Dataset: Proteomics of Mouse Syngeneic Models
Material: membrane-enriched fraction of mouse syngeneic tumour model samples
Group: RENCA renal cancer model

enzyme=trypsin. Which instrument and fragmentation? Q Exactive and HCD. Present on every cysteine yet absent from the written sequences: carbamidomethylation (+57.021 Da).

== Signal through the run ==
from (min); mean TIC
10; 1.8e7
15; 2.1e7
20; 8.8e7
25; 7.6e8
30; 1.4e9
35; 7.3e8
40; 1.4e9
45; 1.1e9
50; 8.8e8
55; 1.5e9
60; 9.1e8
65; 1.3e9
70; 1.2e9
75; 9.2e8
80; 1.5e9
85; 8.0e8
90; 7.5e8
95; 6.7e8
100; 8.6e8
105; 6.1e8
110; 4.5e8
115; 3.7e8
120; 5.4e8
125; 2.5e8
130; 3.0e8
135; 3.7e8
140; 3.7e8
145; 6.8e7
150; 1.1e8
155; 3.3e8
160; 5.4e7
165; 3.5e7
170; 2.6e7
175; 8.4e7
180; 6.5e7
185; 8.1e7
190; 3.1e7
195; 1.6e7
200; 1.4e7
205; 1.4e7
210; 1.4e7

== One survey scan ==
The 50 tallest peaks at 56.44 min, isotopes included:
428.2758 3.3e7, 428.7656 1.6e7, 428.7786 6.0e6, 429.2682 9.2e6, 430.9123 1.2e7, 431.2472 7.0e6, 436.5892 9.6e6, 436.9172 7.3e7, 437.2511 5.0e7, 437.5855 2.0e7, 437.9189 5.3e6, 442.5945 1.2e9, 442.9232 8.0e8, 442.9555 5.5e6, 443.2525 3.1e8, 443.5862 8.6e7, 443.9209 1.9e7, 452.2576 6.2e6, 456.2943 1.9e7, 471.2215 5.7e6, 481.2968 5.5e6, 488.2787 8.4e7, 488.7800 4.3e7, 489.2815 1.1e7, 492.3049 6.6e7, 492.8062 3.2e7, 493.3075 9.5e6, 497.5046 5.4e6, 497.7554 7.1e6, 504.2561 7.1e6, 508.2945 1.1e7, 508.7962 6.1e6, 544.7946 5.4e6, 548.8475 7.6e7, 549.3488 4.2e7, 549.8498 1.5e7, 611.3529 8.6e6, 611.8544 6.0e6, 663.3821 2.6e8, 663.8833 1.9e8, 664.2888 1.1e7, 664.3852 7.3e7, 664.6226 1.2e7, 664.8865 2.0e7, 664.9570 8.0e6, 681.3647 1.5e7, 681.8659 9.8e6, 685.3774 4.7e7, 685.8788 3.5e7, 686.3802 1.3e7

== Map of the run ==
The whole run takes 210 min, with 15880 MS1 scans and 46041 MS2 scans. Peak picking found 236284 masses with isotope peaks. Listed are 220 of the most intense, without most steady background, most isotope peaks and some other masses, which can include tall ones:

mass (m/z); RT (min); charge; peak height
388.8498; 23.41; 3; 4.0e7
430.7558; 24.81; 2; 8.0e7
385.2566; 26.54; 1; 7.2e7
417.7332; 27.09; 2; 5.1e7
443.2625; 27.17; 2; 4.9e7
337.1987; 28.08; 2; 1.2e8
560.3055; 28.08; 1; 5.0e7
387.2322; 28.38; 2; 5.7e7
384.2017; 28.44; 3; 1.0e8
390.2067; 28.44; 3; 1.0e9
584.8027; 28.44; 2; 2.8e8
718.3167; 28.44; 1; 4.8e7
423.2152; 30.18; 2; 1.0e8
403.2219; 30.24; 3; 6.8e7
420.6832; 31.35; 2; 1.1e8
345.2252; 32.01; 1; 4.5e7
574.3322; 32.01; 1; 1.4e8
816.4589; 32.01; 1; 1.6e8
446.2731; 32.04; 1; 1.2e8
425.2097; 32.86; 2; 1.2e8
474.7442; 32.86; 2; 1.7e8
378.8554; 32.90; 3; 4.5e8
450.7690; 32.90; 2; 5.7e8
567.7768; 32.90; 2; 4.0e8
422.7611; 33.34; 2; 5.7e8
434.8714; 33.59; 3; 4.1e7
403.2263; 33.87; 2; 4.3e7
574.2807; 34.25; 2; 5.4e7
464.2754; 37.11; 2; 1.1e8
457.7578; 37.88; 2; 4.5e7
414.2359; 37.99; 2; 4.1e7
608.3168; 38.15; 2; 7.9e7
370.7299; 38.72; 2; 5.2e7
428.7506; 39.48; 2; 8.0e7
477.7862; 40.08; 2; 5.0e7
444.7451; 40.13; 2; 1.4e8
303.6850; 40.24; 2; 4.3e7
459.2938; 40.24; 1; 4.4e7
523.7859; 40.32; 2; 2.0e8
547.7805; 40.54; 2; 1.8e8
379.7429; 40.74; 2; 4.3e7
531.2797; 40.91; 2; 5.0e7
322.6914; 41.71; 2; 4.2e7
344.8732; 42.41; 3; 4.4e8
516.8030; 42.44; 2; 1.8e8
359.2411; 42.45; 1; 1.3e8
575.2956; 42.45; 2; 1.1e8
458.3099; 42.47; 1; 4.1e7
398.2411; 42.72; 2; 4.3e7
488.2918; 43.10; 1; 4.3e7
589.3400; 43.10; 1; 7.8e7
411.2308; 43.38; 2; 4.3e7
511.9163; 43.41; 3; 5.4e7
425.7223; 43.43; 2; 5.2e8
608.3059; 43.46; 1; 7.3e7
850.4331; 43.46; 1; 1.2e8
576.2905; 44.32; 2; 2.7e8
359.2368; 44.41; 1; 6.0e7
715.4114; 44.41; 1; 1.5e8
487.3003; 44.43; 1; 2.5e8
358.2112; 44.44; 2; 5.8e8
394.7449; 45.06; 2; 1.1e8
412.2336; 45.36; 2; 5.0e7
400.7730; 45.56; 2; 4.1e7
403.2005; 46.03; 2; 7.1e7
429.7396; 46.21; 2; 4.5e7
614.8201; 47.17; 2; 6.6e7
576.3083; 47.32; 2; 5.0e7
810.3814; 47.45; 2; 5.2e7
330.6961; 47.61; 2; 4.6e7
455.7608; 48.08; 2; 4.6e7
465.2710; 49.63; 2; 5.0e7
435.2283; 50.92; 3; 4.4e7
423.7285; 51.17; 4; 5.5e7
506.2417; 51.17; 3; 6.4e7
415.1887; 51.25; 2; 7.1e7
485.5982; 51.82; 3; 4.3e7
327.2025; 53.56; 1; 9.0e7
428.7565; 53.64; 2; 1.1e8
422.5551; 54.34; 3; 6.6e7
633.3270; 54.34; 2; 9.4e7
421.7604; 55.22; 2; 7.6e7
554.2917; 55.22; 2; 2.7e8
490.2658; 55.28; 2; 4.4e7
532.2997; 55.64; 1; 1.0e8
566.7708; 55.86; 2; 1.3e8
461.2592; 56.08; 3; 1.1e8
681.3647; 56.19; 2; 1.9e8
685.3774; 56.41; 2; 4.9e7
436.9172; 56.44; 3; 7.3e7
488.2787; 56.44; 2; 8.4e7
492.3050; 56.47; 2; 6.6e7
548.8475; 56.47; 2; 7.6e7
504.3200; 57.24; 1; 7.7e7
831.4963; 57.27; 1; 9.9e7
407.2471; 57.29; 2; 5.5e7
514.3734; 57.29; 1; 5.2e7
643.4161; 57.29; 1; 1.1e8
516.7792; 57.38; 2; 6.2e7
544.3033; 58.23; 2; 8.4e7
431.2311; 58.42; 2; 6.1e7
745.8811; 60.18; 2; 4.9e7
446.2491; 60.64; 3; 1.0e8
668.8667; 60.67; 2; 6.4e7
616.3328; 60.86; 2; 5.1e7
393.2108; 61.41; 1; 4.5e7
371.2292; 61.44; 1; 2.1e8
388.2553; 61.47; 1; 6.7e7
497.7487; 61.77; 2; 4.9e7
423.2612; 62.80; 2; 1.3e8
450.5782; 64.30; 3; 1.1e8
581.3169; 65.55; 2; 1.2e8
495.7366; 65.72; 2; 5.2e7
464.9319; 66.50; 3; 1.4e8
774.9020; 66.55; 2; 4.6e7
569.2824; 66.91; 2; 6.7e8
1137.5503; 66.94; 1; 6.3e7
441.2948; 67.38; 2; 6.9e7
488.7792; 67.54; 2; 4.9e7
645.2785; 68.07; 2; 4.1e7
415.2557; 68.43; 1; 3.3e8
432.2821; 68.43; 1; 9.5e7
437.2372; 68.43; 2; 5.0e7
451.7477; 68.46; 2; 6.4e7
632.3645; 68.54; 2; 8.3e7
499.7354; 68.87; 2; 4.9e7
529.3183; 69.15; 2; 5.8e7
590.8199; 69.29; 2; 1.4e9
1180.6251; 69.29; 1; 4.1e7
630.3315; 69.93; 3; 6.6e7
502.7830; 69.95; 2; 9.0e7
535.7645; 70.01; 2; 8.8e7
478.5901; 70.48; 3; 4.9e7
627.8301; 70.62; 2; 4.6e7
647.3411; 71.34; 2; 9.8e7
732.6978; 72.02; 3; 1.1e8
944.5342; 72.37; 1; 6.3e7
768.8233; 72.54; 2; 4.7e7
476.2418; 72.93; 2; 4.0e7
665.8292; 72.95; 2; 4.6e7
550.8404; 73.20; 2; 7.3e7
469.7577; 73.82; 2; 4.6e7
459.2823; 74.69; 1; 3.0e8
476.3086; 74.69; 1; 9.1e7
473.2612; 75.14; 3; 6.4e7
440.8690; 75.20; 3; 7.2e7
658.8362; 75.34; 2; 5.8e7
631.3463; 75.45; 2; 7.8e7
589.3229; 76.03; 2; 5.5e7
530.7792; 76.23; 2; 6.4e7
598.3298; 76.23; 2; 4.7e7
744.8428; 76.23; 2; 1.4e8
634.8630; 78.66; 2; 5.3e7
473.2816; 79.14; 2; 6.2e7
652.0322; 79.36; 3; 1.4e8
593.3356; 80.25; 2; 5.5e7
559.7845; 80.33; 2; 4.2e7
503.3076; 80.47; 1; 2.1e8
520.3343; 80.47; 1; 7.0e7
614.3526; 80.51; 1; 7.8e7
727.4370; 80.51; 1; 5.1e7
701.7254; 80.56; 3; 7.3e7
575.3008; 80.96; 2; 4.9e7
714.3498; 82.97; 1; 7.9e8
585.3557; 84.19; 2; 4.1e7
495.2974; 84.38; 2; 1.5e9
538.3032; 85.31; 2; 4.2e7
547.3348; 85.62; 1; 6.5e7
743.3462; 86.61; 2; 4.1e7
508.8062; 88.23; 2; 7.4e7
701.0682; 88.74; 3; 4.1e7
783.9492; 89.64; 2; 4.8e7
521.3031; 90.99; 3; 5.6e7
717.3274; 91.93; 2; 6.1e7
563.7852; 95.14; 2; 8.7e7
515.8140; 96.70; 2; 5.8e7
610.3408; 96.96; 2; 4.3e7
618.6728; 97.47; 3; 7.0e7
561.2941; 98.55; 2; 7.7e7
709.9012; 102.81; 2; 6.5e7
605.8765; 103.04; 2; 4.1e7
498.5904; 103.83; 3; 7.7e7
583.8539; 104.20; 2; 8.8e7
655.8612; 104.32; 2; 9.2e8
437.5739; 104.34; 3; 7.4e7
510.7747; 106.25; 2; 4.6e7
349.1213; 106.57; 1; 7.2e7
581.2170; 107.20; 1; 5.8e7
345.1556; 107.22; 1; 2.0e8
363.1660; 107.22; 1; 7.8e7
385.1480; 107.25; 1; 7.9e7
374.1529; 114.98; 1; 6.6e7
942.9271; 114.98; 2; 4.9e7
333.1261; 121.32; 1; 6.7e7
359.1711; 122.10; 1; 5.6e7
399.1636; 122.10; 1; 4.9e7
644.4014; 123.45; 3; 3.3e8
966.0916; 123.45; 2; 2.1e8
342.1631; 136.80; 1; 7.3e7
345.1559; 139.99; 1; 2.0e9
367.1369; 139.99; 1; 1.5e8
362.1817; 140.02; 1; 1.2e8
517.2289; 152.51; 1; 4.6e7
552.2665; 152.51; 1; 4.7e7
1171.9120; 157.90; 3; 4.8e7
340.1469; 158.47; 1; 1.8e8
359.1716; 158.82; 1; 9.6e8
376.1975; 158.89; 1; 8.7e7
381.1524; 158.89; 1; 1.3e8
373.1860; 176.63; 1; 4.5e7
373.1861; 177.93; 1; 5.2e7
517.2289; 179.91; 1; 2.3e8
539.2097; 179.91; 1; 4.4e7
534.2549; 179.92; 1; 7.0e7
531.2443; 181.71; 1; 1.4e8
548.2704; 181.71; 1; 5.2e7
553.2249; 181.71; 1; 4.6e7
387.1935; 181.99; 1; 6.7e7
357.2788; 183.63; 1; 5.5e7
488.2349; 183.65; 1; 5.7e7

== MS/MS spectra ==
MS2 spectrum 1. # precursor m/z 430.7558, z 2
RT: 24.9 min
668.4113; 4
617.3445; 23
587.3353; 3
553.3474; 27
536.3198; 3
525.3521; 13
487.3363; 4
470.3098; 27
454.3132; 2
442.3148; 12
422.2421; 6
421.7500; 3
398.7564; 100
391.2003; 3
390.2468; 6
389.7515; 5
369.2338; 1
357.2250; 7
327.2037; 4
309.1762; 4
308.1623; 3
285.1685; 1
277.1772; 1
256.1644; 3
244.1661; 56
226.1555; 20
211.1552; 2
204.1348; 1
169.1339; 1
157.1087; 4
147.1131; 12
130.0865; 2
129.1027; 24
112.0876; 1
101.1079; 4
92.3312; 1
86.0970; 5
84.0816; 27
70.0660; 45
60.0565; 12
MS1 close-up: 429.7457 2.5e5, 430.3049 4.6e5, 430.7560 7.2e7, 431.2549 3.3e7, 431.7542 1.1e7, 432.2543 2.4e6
Rank 1: RVTIM[Oxidation]PK (confidence 0.99)
From: Histone H3.2 (H3c2, P84228) (or a close relative)
Identified fragments:
m/z 398.7564: parent-CH4SO(2+)
m/z 244.1661: y2
m/z 70.0660: Imm-P
m/z 84.0816: Imm-K-NH3
m/z 470.3098: b4
m/z 553.3474: b5-CH4SO
m/z 129.1027: y1-H2O
m/z 617.3445: b5
m/z 226.1555: y2-H2O
m/z 442.3148: a4
m/z 147.1131: y1
m/z 357.2250: b3
m/z 422.2421: parent-NH3(2+)
m/z 86.0970: Imm-L/I
m/z 309.1762: b5(2+)
m/z 101.1079: Imm-K
m/z 327.2037: y3-CH4SO
m/z 421.7500: parent-H2O(2+)
m/z 391.2003: y3
m/z 130.0865: y1-NH3
m/z 112.0876: Imm-R-NH3

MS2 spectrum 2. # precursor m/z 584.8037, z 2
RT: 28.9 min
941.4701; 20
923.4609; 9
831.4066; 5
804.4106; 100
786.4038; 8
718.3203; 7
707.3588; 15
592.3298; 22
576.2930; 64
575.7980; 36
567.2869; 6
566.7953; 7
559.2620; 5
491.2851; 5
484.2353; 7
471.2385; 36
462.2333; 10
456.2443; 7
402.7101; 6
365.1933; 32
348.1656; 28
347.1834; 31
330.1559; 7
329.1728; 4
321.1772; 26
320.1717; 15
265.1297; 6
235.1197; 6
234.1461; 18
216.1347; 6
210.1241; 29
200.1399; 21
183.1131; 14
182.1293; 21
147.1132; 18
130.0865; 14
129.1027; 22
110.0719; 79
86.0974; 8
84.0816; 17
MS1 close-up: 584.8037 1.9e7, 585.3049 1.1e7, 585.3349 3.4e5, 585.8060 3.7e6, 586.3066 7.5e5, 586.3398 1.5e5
Rank 1: QVHPDTGISSK (confidence 0.99)
From: Histone H2B type 1-C/E/G (H2bc4, Q6ZWY9) (or a close relative)
Identified fragments:
m/z 804.4106: y8
m/z 110.0719: Imm-H
m/z 576.2930: parent-NH3(2+)
m/z 471.2385: y9(2+)
m/z 575.7980: parent-H2O(2+)
m/z 365.1933: b3
m/z 347.1834: b3-H2O
m/z 210.1241: b2-H2O
m/z 348.1656: b3-NH3
m/z 321.1772: y3
m/z 592.3298: y6
m/z 129.1027: y1-H2O
m/z 200.1399: a2
m/z 941.4701: y9
m/z 147.1132: y1
m/z 234.1461: y2
m/z 84.0816: Imm-K-NH3
m/z 707.3588: y7
m/z 130.0865: y1-NH3
m/z 462.2333: y9-H2O(2+)
m/z 923.4609: y9-H2O
m/z 86.0974: Imm-L/I
m/z 786.4038: y8-H2O
m/z 718.3203: b7-NH3
m/z 402.7101: y8(2+)
m/z 235.1197: internal-HP
m/z 216.1347: y2-H2O
m/z 831.4066: b8-NH3
m/z 491.2851: y5
m/z 559.2620: b5-H2O

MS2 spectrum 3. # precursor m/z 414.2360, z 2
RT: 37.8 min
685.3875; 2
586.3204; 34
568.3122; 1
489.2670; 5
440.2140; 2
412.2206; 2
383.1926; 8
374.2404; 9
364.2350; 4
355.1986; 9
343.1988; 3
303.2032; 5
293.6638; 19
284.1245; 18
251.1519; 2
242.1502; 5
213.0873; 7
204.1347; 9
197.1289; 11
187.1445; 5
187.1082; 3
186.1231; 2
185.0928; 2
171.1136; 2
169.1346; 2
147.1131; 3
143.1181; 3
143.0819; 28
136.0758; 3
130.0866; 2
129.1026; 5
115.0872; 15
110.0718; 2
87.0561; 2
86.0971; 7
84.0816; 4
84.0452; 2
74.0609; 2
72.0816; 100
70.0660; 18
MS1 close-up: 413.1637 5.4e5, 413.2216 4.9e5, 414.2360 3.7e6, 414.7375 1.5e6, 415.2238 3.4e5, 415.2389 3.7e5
Rank 1: AAVPDAVGK (confidence 0.99)
From: Sodium/potassium-transporting ATPase subunit alpha-1 (Atp1a1, Q8VDN2) (or a close relative)
Identified fragments:
m/z 72.0816: Imm-V
m/z 586.3204: y6
m/z 143.0819: b2
m/z 293.6638: y6(2+)
m/z 70.0660: Imm-P
m/z 284.1245: internal-PDA
m/z 115.0872: a2
m/z 197.1289: internal-VP
m/z 204.1347: y2
m/z 374.2404: y4
m/z 383.1926: internal-AVPD
m/z 213.0873: internal-PD
m/z 489.2670: y5
m/z 303.2032: y3
m/z 242.1502: b3
m/z 129.1026: y1-H2O
m/z 84.0816: Imm-K-NH3
m/z 187.1082: y2-NH3
m/z 147.1131: y1
m/z 343.1988: y7(2+)
m/z 143.1181: internal-AV-CO
m/z 685.3875: y7
m/z 130.0866: y1-NH3
m/z 440.2140: internal-PDAVG
m/z 186.1231: y2-H2O
m/z 171.1136: internal-AV
m/z 185.0928: internal-PD-CO
m/z 169.1346: internal-VP-CO
m/z 568.3122: y6-H2O

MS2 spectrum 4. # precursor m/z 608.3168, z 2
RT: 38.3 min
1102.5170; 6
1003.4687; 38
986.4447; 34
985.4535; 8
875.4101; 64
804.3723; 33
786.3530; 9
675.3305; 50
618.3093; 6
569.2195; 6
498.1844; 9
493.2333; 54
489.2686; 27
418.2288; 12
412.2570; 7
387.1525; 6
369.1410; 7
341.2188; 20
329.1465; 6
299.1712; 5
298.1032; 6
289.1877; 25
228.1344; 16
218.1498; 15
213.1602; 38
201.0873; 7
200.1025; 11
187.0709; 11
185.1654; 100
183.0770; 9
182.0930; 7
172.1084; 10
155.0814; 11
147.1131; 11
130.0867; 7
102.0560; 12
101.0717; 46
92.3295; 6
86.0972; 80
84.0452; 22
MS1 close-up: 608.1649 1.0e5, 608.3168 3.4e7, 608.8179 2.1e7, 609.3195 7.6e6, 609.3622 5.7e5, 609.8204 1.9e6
Rank 1: IVQAEGEAEAAK (confidence 0.99)
From: Prohibitin-2 (Phb2, O35129)
Identified fragments:
m/z 185.1654: a2
m/z 86.0972: Imm-L/I
m/z 875.4101: y9
m/z 493.2333: y10-H2O(2+)
m/z 675.3305: y7
m/z 101.0717: Imm-Q
m/z 213.1602: b2
m/z 1003.4687: y10
m/z 986.4447: y10-NH3
m/z 804.3723: y8
m/z 489.2686: y5
m/z 289.1877: y3
m/z 84.0452: Imm-E-H2O
m/z 341.2188: b3
m/z 228.1344: internal-VQ
m/z 218.1498: y2
m/z 418.2288: y4
m/z 102.0560: Imm-E
m/z 147.1131: y1
m/z 200.1025: internal-QA
m/z 187.0709: internal-EG
m/z 172.1084: internal-QA-CO
m/z 183.0770: internal-AE-H2O
m/z 985.4535: y10-H2O
m/z 201.0873: internal-AE
m/z 412.2570: b4
m/z 130.0867: y1-NH3
m/z 329.1465: internal-QAE
m/z 618.3093: y6
m/z 387.1525: internal-AEGE
m/z 299.1712: internal-VQA

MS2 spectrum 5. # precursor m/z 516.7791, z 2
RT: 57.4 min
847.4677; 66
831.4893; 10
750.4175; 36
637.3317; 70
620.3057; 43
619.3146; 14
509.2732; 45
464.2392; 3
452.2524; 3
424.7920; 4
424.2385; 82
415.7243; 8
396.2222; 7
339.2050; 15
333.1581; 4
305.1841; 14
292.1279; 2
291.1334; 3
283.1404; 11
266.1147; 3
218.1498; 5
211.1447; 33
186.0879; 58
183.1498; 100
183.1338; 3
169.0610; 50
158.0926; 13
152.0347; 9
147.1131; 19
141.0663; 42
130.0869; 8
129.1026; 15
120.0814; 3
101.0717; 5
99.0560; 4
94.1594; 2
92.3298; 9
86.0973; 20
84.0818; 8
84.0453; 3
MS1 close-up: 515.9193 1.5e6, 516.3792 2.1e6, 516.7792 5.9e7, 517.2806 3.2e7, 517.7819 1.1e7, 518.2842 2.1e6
Rank 1: ANPIQGFSAK (confidence 0.99)
From: Cytochrome c oxidase subunit 4 isoform 1, mitochondrial (Cox4i1, P19783)
Identified fragments:
m/z 183.1498: internal-PI-CO
m/z 424.2385: y8(2+)
m/z 637.3317: y6
m/z 847.4677: y8
m/z 186.0879: b2
m/z 169.0610: b2-NH3
m/z 509.2732: y5
m/z 620.3057: y6-NH3
m/z 750.4175: y7
m/z 211.1447: internal-PI
m/z 86.0973: Imm-L/I
m/z 147.1131: y1
m/z 339.2050: internal-PIQ
m/z 129.1026: y1-H2O
m/z 619.3146: y6-H2O
m/z 305.1841: y3
m/z 158.0926: a2
m/z 283.1404: b3
m/z 415.7243: y8-NH3(2+)
m/z 130.0869: y1-NH3
m/z 84.0818: Imm-K-NH3
m/z 396.2222: b4
m/z 101.0717: Imm-Q
m/z 218.1498: y2
m/z 333.1581: internal-QGF
m/z 120.0814: Imm-F
m/z 266.1147: b3-NH3
m/z 452.2524: y4
m/z 84.0453: Imm-Q-NH3
m/z 292.1279: internal-GFS

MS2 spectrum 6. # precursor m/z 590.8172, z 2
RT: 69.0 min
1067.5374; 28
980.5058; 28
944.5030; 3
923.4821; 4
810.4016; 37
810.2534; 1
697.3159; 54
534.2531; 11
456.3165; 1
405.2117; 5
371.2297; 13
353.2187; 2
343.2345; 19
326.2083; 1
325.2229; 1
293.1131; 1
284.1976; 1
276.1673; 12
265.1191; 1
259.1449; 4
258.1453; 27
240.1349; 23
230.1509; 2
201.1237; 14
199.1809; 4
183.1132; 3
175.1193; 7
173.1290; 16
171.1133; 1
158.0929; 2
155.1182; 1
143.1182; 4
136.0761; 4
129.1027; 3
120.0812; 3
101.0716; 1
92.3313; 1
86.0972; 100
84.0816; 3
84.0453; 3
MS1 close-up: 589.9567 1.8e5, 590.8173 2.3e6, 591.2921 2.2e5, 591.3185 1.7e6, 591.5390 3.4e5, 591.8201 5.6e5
Rank 1: ISGLIYEETR (confidence 0.99)
From: Histone H4 (H4c1, P62806)
Identified fragments:
m/z 86.0972: Imm-L/I
m/z 697.3159: y5
m/z 810.4016: y6
m/z 1067.5374: y9
m/z 980.5058: y8
m/z 258.1453: b3
m/z 240.1349: b3-H2O
m/z 343.2345: a4
m/z 173.1290: a2
m/z 201.1237: b2
m/z 371.2297: b4
m/z 276.1673: y2
m/z 534.2531: y4
m/z 175.1193: y1
m/z 405.2117: y3
m/z 143.1182: internal-GL-CO
m/z 136.0761: Imm-Y
m/z 923.4821: y7
m/z 183.1132: b2-H2O
m/z 84.0453: Imm-E-H2O
m/z 158.0929: y1-NH3
m/z 230.1509: a3
m/z 353.2187: b4-H2O
m/z 171.1133: internal-GL
m/z 293.1131: internal-YE
m/z 265.1191: internal-YE-CO
m/z 284.1976: internal-GLI

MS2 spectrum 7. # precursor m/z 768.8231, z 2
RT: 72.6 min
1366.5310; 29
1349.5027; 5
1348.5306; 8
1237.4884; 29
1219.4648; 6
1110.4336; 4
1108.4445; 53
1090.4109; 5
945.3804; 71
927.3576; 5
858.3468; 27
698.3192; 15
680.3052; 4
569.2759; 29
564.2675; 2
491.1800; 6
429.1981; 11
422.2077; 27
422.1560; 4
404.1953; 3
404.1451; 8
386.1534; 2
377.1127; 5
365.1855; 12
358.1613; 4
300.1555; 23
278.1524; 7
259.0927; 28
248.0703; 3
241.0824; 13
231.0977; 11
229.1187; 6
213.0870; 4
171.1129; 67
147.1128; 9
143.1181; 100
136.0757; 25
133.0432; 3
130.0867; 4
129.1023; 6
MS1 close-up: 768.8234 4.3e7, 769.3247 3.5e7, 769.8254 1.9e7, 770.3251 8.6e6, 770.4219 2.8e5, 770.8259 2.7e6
Rank 1: AVEEYSCEFGSMK (confidence 0.99)
From: Solute carrier family 25 member 3 (Slc25a3, Q8VEM8)
Identified fragments:
m/z 143.1181: a2
m/z 945.3804: y8
m/z 171.1129: b2
m/z 1108.4445: y9
m/z 1237.4884: y10
m/z 1366.5310: y11
m/z 569.2759: y5
m/z 259.0927: internal-EE
m/z 858.3468: y7
m/z 422.2077: y4
m/z 136.0757: Imm-Y
m/z 300.1555: b3
m/z 698.3192: y6
m/z 241.0824: internal-EE-H2O
m/z 365.1855: y3
m/z 429.1981: b4
m/z 231.0977: internal-EE-CO
m/z 147.1128: y1
m/z 404.1451: internal-EEY-H2O
m/z 1348.5306: y11-H2O
m/z 278.1524: y2
m/z 229.1187: internal-VE
m/z 129.1023: y1-H2O
m/z 1349.5027: y11-NH3
m/z 377.1127: internal-SCE
m/z 358.1613: internal-VEE
m/z 680.3052: y6-H2O
m/z 130.0867: y1-NH3
m/z 422.1560: internal-EEY
m/z 248.0703: internal-SC
m/z 133.0432: Imm-C(cam)
m/z 404.1953: y4-H2O

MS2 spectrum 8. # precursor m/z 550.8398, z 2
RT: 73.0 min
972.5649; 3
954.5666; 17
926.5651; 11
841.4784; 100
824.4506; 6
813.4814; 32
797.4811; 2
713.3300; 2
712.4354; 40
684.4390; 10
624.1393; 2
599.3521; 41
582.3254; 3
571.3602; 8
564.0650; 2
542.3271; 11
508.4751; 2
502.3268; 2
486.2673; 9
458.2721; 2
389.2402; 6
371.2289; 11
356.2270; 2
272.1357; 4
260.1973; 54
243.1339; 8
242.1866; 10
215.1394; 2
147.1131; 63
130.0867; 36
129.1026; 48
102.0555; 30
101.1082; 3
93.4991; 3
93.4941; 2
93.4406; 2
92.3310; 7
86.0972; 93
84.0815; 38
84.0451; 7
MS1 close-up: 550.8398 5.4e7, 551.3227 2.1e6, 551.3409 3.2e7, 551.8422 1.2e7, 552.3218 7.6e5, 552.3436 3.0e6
Rank 1: SRLELLELK (confidence 0.99)
From: SH3 domain-containing protein 21 (Sh3d21, Q7TSG5)
Identified fragments:
m/z 841.4784: b7
m/z 86.0972: Imm-L/I
m/z 147.1131: y1
m/z 260.1973: y2
m/z 129.1026: y1-H2O
m/z 599.3521: b5
m/z 712.4354: b6
m/z 84.0815: Imm-K-NH3
m/z 130.0867: y1-NH3
m/z 813.4814: a7
m/z 102.0555: Imm-E
m/z 954.5666: b8
m/z 371.2289: y3-H2O
m/z 542.3271: parent-NH3(2+)
m/z 926.5651: a8
m/z 684.4390: a6
m/z 242.1866: y2-H2O
m/z 486.2673: b4
m/z 571.3602: a5
m/z 243.1339: internal-LE
m/z 84.0451: Imm-E-H2O
m/z 824.4506: b7-NH3
m/z 389.2402: y3
m/z 582.3254: b5-NH3
m/z 101.1082: Imm-K
m/z 502.3268: y4
m/z 458.2721: a4
m/z 215.1394: internal-LE-CO

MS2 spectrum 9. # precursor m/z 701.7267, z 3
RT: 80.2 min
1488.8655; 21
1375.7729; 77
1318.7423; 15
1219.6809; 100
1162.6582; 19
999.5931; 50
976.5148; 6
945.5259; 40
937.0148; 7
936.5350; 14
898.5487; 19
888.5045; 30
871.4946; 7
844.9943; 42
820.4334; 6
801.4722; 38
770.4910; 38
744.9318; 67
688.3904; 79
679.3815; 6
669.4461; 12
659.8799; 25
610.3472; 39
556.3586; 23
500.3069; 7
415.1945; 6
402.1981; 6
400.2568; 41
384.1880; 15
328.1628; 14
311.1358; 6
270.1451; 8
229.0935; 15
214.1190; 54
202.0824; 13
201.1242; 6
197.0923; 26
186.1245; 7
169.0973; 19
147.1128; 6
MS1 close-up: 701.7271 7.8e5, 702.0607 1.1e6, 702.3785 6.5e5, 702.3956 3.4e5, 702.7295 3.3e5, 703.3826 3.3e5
Rank 1: VNNSSLIGVGYTQTLRPGVK (confidence 0.99)
From: Non-selective voltage-gated ion channel VDAC2 (Vdac2, Q60930)
Identified fragments:
m/z 1219.6809: y11
m/z 688.3904: y13(2+)
m/z 1375.7729: y13
m/z 744.9318: y14(2+)
m/z 214.1190: b2
m/z 999.5931: y9
m/z 844.9943: y16(2+)
m/z 400.2568: y4
m/z 945.5259: y18(2+)
m/z 610.3472: y11(2+)
m/z 801.4722: y15(2+)
m/z 770.4910: y7
m/z 888.5045: y17(2+)
m/z 197.0923: b2-NH3
m/z 659.8799: y12(2+)
m/z 556.3586: y5
m/z 1488.8655: y14
m/z 898.5487: y8
m/z 1162.6582: y10
m/z 1318.7423: y12
m/z 229.0935: internal-NN
m/z 328.1628: b3
m/z 202.0824: internal-NS
m/z 669.4461: y6
m/z 500.3069: y9(2+)
m/z 186.1245: a2
m/z 937.0148: y18-NH3(2+)
m/z 679.3815: y13-H2O(2+)
m/z 402.1981: internal-NSSL
m/z 201.1242: internal-SL
m/z 147.1128: y1
m/z 415.1945: b4
m/z 311.1358: b3-NH3

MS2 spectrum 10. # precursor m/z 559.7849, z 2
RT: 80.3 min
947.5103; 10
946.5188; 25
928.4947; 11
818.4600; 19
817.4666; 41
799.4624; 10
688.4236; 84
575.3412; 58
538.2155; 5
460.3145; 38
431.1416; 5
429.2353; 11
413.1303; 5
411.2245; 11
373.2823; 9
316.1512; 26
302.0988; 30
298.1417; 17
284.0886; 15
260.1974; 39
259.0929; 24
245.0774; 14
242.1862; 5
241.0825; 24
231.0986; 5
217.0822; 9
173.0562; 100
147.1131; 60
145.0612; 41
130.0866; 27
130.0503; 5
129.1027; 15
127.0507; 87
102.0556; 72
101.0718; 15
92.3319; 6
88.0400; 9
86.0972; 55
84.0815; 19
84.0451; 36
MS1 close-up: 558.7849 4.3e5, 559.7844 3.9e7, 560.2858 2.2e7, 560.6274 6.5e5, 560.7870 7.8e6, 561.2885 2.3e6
Rank 1: GDEELDSLIK (confidence 0.99)
From: Histone H2A.Z (H2az1, P0C0S6) (or a close relative)
Identified fragments:
m/z 173.0562: b2
m/z 688.4236: y6
m/z 102.0556: Imm-E
m/z 147.1131: y1
m/z 575.3412: y5
m/z 86.0972: Imm-L/I
m/z 817.4666: y7
m/z 145.0612: a2
m/z 260.1974: y2
m/z 460.3145: y4
m/z 84.0451: Imm-E-H2O
m/z 302.0988: b3
m/z 130.0866: y1-NH3
m/z 316.1512: internal-LDS
m/z 946.5188: y8
m/z 259.0929: internal-EE
m/z 241.0825: internal-EE-H2O
m/z 84.0815: Imm-K-NH3
m/z 298.1417: internal-LDS-H2O
m/z 129.1027: y1-H2O
m/z 284.0886: b3-H2O
m/z 245.0774: internal-DE
m/z 429.2353: internal-LDSL
m/z 928.4947: y8-H2O
m/z 799.4624: y7-H2O
m/z 373.2823: y3
m/z 88.0400: Imm-D
m/z 217.0822: internal-DE-CO
m/z 431.1416: b4
m/z 413.1303: b4-H2O
m/z 242.1862: y2-H2O
m/z 231.0986: internal-EE-CO

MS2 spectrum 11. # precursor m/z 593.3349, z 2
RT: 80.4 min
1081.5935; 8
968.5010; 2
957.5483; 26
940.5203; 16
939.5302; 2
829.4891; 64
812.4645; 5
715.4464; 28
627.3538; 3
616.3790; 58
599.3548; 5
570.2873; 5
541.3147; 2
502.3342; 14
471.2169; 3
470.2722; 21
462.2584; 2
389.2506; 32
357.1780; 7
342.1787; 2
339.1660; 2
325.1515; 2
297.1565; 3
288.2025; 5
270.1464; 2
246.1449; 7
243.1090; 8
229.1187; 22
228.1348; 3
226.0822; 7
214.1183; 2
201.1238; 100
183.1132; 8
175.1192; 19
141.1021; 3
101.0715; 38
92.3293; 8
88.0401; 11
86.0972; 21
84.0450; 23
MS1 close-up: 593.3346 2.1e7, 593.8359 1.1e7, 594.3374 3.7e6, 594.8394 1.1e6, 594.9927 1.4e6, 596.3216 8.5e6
Rank 1: DLQNVNITLR (confidence 0.99)
From: Prohibitin 1 (Phb1, P67778)
Identified fragments:
m/z 201.1238: a2
m/z 829.4891: y7
m/z 616.3790: y5
m/z 101.0715: Imm-Q
m/z 389.2506: y3
m/z 715.4464: y6
m/z 957.5483: y8
m/z 84.0450: Imm-Q-NH3
m/z 229.1187: b2
m/z 470.2722: y8-H2O(2+)
m/z 86.0972: Imm-L/I
m/z 175.1192: y1
m/z 940.5203: y8-NH3
m/z 502.3342: y4
m/z 88.0401: a1
m/z 243.1090: internal-QN
m/z 357.1780: b3
m/z 570.2873: b5
m/z 288.2025: y2
m/z 812.4645: y7-NH3
m/z 599.3548: y5-NH3
m/z 471.2169: b4
m/z 228.1348: internal-NI
m/z 339.1660: b3-H2O
m/z 214.1183: internal-NV
m/z 342.1787: internal-QNV
m/z 939.5302: y8-H2O

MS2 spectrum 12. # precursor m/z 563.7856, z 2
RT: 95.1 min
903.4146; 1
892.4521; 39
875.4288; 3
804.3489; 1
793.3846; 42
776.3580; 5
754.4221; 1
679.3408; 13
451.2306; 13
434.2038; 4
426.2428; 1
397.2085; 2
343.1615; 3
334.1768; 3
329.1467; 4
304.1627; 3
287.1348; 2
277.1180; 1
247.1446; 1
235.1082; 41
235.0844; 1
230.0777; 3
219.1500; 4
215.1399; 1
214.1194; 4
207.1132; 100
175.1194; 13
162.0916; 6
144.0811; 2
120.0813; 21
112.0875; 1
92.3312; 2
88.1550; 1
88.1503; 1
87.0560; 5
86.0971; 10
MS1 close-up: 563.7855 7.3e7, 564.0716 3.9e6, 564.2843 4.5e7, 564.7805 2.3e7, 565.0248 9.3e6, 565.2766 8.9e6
Rank 1: FSVKM[Oxidation]VEDR (confidence 0.75)
From: Cilia and flagella associated protein 100 (Cfap100, A0A0N4SUU7), if the peptide is right
Identified fragments:
m/z 207.1132: a2
m/z 793.3846: y6
m/z 235.1082: b2
m/z 892.4521: y7
m/z 120.0813: Imm-F
m/z 175.1194: y1
m/z 776.3580: y6-NH3
m/z 875.4288: y7-NH3
m/z 334.1768: b3
m/z 112.0875: Imm-R-NH3

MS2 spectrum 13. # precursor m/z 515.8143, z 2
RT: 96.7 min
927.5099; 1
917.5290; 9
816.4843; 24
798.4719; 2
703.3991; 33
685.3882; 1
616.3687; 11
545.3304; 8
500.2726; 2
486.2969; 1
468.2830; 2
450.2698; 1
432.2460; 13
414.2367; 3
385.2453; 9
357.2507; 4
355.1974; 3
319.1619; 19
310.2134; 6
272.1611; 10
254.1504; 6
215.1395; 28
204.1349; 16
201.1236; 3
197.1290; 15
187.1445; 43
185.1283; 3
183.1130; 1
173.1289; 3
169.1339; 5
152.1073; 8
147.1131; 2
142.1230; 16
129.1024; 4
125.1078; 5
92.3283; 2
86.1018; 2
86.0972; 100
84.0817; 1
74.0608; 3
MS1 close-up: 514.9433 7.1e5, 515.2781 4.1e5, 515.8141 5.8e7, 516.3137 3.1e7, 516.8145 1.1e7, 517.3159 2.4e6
Rank 1: LTLSALLDGK (confidence 0.50) / LTLSALIDGK (confidence 0.50)
I/L variants: identical fragment masses.
From: Non-selective voltage-gated ion channel VDAC1 (Vdac1, Q60932) (or a close relative)
Identified fragments (first sequence):
m/z 86.0972: Imm-L/I
m/z 187.1445: a2
m/z 703.3991: y7
m/z 215.1395: b2
m/z 816.4843: y8
m/z 319.1619: y3
m/z 204.1349: y2
m/z 197.1290: b2-H2O
m/z 432.2460: y4
m/z 616.3687: y6
m/z 272.1611: internal-LSA
m/z 385.2453: internal-LSAL
m/z 917.5290: y9
m/z 545.3304: y5
m/z 310.2134: b3-H2O
m/z 254.1504: internal-LSA-H2O
m/z 129.1024: y1-H2O
m/z 74.0608: Imm-T
m/z 201.1236: internal-LS
m/z 173.1289: internal-LS-CO
m/z 185.1283: internal-AL
m/z 414.2367: y4-H2O
m/z 798.4719: y8-H2O
m/z 147.1131: y1
m/z 468.2830: b5-H2O
m/z 183.1130: internal-LS-H2O
m/z 685.3882: y7-H2O
m/z 486.2969: b5
m/z 84.0817: Imm-K-NH3

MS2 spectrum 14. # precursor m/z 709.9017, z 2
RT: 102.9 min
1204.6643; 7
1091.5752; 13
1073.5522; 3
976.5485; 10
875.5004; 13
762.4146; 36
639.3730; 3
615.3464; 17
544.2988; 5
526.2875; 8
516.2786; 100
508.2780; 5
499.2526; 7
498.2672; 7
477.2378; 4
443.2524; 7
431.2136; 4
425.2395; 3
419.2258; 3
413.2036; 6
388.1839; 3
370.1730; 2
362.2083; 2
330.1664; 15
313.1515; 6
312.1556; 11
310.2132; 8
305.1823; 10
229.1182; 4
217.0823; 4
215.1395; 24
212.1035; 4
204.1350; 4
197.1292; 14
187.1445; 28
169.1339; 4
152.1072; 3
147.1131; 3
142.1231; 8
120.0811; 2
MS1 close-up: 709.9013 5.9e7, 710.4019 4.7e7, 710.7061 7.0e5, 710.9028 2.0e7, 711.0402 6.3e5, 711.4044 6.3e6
Rank 1: LTLDTIFVPNTGK (confidence 0.99)
From: Non-selective voltage-gated ion channel VDAC3 (Vdac3, Q60931)
Identified fragments:
m/z 516.2786: y5
m/z 762.4146: y7
m/z 187.1445: a2
m/z 215.1395: b2
m/z 615.3464: y6
m/z 330.1664: internal-TLD
m/z 197.1292: b2-H2O
m/z 1091.5752: y10
m/z 875.5004: y8
m/z 312.1556: internal-TLD-H2O
m/z 976.5485: y9
m/z 305.1823: y3
m/z 526.2875: b5-H2O
m/z 310.2132: b3-H2O
m/z 498.2672: y5-H2O
m/z 443.2524: b4
m/z 1204.6643: y11
m/z 499.2526: y5-NH3
m/z 313.1515: internal-PNT
m/z 544.2988: b5
m/z 212.1035: internal-PN
m/z 477.2378: internal-DTIF
m/z 217.0823: internal-DT
m/z 431.2136: internal-TLDT
m/z 229.1182: internal-LD
m/z 204.1350: y2
m/z 419.2258: y4
m/z 425.2395: b4-H2O
m/z 639.3730: b6-H2O
m/z 147.1131: y1
m/z 362.2083: internal-TIF
m/z 370.1730: internal-PNTG
m/z 120.0811: Imm-F

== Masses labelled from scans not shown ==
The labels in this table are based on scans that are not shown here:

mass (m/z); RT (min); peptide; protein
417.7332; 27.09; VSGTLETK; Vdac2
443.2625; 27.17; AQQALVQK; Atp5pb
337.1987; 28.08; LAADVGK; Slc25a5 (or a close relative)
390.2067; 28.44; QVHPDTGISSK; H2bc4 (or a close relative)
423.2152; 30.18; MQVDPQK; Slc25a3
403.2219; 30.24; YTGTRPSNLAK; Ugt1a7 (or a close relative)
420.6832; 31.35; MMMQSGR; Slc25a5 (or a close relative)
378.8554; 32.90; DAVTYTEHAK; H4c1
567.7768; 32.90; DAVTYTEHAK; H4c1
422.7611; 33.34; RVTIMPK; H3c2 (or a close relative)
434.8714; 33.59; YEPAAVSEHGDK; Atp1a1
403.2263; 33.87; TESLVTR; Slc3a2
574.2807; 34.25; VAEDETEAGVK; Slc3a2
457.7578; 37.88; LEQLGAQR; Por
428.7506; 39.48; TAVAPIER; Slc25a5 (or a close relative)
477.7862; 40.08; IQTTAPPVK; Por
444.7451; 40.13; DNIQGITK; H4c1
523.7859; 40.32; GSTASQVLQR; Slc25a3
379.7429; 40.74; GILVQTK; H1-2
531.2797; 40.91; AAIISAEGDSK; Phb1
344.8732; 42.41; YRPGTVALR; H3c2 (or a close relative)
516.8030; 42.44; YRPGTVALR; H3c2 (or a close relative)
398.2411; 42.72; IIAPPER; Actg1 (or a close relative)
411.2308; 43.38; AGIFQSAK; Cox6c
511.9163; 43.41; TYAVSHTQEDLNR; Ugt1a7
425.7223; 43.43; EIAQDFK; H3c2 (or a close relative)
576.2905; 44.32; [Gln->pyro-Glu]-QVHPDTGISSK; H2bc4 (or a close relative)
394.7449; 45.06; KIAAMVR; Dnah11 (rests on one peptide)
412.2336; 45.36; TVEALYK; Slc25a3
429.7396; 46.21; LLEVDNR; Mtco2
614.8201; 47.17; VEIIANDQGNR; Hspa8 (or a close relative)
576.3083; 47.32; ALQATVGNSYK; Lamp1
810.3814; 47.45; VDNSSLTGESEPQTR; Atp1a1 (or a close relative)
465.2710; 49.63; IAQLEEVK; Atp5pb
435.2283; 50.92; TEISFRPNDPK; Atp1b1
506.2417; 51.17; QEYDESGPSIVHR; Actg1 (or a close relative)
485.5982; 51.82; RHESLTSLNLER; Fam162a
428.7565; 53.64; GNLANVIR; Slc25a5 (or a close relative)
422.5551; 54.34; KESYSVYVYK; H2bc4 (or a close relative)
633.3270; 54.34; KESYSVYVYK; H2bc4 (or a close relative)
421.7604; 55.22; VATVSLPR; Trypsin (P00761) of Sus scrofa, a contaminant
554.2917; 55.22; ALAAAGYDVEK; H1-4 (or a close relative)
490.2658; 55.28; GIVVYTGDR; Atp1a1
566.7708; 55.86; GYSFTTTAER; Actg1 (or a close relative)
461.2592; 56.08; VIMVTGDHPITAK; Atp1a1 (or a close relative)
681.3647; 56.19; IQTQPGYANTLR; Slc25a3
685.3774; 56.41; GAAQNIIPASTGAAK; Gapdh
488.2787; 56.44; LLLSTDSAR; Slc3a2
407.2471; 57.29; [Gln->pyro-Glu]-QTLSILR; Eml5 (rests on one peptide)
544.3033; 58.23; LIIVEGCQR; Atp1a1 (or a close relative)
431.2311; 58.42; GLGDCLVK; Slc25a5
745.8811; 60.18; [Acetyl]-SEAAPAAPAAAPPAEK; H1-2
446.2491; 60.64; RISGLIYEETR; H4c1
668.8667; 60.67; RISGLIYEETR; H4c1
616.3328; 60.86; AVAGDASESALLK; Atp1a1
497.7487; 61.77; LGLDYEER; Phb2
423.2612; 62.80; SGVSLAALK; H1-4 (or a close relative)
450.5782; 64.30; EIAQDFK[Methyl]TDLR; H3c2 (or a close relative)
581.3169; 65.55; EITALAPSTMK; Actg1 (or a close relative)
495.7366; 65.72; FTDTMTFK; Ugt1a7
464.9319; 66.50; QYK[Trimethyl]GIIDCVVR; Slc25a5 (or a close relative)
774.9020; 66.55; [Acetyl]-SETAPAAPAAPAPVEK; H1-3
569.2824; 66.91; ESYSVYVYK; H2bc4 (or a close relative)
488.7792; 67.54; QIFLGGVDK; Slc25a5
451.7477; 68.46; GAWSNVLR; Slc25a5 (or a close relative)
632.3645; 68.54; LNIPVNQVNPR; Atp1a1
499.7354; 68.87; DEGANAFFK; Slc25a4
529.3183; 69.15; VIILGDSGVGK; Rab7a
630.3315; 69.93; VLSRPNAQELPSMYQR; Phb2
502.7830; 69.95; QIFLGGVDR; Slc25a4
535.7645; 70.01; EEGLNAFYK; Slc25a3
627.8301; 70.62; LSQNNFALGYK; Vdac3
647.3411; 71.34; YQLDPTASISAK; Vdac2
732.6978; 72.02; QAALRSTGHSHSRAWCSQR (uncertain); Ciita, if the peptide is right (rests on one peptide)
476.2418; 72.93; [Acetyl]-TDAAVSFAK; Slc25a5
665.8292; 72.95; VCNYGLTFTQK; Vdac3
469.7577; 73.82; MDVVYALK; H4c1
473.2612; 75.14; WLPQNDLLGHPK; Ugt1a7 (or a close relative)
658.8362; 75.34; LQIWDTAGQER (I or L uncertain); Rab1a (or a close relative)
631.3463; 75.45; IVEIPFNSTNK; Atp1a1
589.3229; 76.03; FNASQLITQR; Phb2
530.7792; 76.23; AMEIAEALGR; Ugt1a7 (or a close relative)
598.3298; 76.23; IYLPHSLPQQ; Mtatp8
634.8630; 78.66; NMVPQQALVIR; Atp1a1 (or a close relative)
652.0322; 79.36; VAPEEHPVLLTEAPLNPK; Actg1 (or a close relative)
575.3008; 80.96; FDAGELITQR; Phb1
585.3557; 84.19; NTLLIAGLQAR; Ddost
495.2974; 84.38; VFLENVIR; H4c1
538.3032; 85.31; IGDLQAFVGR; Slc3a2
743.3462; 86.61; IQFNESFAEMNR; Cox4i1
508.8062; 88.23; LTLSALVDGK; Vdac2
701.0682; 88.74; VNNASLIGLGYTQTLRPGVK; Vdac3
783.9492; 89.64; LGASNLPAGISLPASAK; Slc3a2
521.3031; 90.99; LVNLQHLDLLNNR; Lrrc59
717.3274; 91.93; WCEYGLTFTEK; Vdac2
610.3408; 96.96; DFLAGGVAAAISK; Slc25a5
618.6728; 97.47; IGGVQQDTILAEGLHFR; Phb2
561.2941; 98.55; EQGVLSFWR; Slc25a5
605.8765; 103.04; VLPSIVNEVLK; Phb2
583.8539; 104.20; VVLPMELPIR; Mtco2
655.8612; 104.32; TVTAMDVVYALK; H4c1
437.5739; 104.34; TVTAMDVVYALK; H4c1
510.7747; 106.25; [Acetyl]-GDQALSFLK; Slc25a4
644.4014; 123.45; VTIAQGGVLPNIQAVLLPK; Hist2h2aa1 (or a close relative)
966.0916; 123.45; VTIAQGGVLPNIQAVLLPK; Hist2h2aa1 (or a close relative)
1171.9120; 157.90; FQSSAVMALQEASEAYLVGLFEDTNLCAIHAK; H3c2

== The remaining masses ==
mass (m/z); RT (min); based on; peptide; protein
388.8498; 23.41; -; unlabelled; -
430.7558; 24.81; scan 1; RVTIM[Oxidation]PK; H3c2 (or a close relative)
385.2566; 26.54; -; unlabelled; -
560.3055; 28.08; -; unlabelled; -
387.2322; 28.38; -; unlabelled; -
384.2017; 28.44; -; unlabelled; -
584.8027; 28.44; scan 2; QVHPDTGISSK; H2bc4 (or a close relative)
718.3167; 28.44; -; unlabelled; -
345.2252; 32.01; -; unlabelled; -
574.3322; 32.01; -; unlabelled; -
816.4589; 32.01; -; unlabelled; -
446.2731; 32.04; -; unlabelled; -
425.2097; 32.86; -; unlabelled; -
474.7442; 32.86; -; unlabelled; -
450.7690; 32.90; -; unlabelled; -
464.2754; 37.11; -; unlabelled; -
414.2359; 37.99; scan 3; AAVPDAVGK; Atp1a1 (or a close relative)
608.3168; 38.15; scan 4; IVQAEGEAEAAK; Phb2
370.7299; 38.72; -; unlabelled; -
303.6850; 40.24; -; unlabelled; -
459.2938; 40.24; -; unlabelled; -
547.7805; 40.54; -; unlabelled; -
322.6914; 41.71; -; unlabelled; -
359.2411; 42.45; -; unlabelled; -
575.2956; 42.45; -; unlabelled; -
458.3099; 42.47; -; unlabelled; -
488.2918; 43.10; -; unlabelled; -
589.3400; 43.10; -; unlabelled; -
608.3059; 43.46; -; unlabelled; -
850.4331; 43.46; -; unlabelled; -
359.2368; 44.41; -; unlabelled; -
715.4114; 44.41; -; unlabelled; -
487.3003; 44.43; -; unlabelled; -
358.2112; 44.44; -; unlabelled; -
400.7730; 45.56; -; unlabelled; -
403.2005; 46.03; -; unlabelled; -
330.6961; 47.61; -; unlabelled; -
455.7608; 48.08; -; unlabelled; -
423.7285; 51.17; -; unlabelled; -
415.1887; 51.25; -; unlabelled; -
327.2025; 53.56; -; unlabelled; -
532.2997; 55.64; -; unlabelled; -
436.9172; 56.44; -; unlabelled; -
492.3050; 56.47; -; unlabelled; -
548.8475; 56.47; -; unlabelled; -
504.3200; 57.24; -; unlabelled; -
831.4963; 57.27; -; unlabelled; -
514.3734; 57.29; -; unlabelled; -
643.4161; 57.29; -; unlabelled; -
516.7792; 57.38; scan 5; ANPIQGFSAK; Cox4i1
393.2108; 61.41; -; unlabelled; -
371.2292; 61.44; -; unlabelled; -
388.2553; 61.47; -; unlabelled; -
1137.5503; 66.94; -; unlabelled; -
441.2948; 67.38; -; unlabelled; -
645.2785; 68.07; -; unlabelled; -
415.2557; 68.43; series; likely a PEG-type polymer or detergent, in a series with steps of C2H4O; -
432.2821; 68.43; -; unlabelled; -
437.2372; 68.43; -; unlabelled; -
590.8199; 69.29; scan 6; ISGLIYEETR; H4c1
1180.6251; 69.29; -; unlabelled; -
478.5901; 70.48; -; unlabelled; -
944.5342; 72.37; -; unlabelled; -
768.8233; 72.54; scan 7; AVEEYSCEFGSMK; Slc25a3
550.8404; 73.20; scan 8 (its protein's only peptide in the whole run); SRLELLELK; Sh3d21 (rests on one peptide)
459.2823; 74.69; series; likely a PEG-type polymer or detergent, in a series with steps of C2H4O; -
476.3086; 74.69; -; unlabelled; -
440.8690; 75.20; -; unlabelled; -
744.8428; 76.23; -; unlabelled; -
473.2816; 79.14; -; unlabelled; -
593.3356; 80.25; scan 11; DLQNVNITLR; Phb1
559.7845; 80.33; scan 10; GDEELDSLIK; H2az1 (or a close relative)
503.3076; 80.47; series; likely a PEG-type polymer or detergent, in a series with steps of C2H4O; -
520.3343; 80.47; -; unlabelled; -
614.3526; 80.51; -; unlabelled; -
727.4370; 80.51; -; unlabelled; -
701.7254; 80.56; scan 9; VNNSSLIGVGYTQTLRPGVK; Vdac2
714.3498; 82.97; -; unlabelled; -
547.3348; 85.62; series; likely a PEG-type polymer or detergent, in a series with steps of C2H4O; -
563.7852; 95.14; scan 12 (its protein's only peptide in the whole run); FSVKM[Oxidation]VEDR (uncertain); Cfap100, if the peptide is right (rests on one peptide)
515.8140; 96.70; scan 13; LTLSALLDGK (I or L uncertain); Vdac1 (or a close relative)
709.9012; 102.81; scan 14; LTLDTIFVPNTGK; Vdac3
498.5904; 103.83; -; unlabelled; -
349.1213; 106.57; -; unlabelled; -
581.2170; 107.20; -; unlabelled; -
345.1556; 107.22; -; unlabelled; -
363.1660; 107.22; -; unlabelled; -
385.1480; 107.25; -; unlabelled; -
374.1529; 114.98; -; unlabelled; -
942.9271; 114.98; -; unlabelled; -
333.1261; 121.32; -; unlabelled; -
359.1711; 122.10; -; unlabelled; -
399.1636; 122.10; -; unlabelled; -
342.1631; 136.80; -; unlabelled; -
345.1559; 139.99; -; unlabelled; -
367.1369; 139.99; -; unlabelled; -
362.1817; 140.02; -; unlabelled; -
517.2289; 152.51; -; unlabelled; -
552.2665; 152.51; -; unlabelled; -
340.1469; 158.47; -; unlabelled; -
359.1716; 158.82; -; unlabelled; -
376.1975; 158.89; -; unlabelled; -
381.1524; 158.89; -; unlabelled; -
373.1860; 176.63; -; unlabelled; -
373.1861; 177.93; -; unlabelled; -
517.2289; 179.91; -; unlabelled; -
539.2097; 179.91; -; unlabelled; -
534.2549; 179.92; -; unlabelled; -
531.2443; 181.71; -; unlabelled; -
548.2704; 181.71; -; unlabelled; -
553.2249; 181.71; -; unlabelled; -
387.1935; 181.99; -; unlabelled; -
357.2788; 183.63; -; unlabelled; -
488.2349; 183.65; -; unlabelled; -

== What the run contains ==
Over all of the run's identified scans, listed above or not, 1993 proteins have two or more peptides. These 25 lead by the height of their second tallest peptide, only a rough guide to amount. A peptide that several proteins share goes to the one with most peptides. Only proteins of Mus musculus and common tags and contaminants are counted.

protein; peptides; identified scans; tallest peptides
Histone H4 (H4c1, P62806); 18; 98; 1.5e9 1.4e9 1.2e9
Histone H2B type 1-C/E/G (H2bc4, Q6ZWY9) (or a close relative); 14; 97; 1.4e9 1.0e9 1.0e9
Histone H2A type 2-A (Hist2h2aa1, Q6GSS7) (or a close relative); 18; 58; 1.3e9 1.0e9 3.3e8
Histone H3.2 (H3c2, P84228); 18; 96; 8.1e8 5.7e8 5.2e8
Solute carrier family 25 member 3 (Slc25a3, Q8VEM8); 23; 90; 2.0e8 1.9e8 1.0e8
Actin, cytoplasmic 2 (Actg1, P63260); 26; 124; 1.4e8 1.3e8 1.2e8
Histone H1.4 (H1-4, P43274); 9; 22; 2.7e8 1.3e8 5.6e7
ADP/ATP translocase 2 (Slc25a5, P51881); 26; 88; 1.4e8 1.2e8 1.1e8
Sodium/potassium-transporting ATPase subunit alpha-1 (Atp1a1, Q8VDN2); 57; 213; 1.1e8 8.4e7 8.3e7
Non-selective voltage-gated ion channel VDAC2 (Vdac2, Q60930); 17; 77; 9.8e7 7.6e7 7.4e7
Prohibitin-2 (Phb2, O35129); 19; 60; 7.9e7 7.0e7 6.6e7
UDP-glucuronosyltransferase 1A7 (Ugt1a7, Q6ZQM8); 30; 90; 6.8e7 6.4e7 6.4e7
Amino acid transporter heavy chain SLC3A2 (Slc3a2, P10852); 25; 65; 8.4e7 5.4e7 4.8e7
Prohibitin 1 (Phb1, P67778); 22; 66; 5.5e7 5.0e7 4.9e7
ATP synthase peripheral stalk subunit b, mitochondrial (Atp5pb, Q9CQQ7); 16; 48; 5.0e7 4.9e7 3.7e7
ADP/ATP translocase 1 (Slc25a4, P48962); 9; 27; 9.0e7 4.9e7 4.6e7
Ras-related protein Rab-1A (Rab1a, P62821); 18; 49; 5.8e7 4.8e7 2.4e7
Non-selective voltage-gated ion channel VDAC3 (Vdac3, Q60931); 19; 57; 6.5e7 4.6e7 4.6e7
Histone H1.3 (H1-3, P43277); 2; 9; 1.4e8 4.6e7
NADPH--cytochrome P450 reductase (Por, P37040); 42; 139; 5.0e7 4.5e7 3.6e7
Cytochrome c oxidase subunit 2 (Mtco2, P00405); 10; 31; 8.8e7 4.5e7 3.1e7
Ras-related protein Rab-7a (Rab7a, P51150); 17; 55; 5.8e7 4.3e7 3.0e7
Histone H1.2 (H1-2, P15864); 3; 11; 4.9e7 4.3e7 2.3e6
Cytochrome c oxidase subunit 4 isoform 1, mitochondrial (Cox4i1, P19783); 11; 33; 6.2e7 4.1e7 3.4e7
Epoxide hydrolase 1 (Ephx1, Q9D379); 32; 86; 4.0e7 3.9e7 3.8e7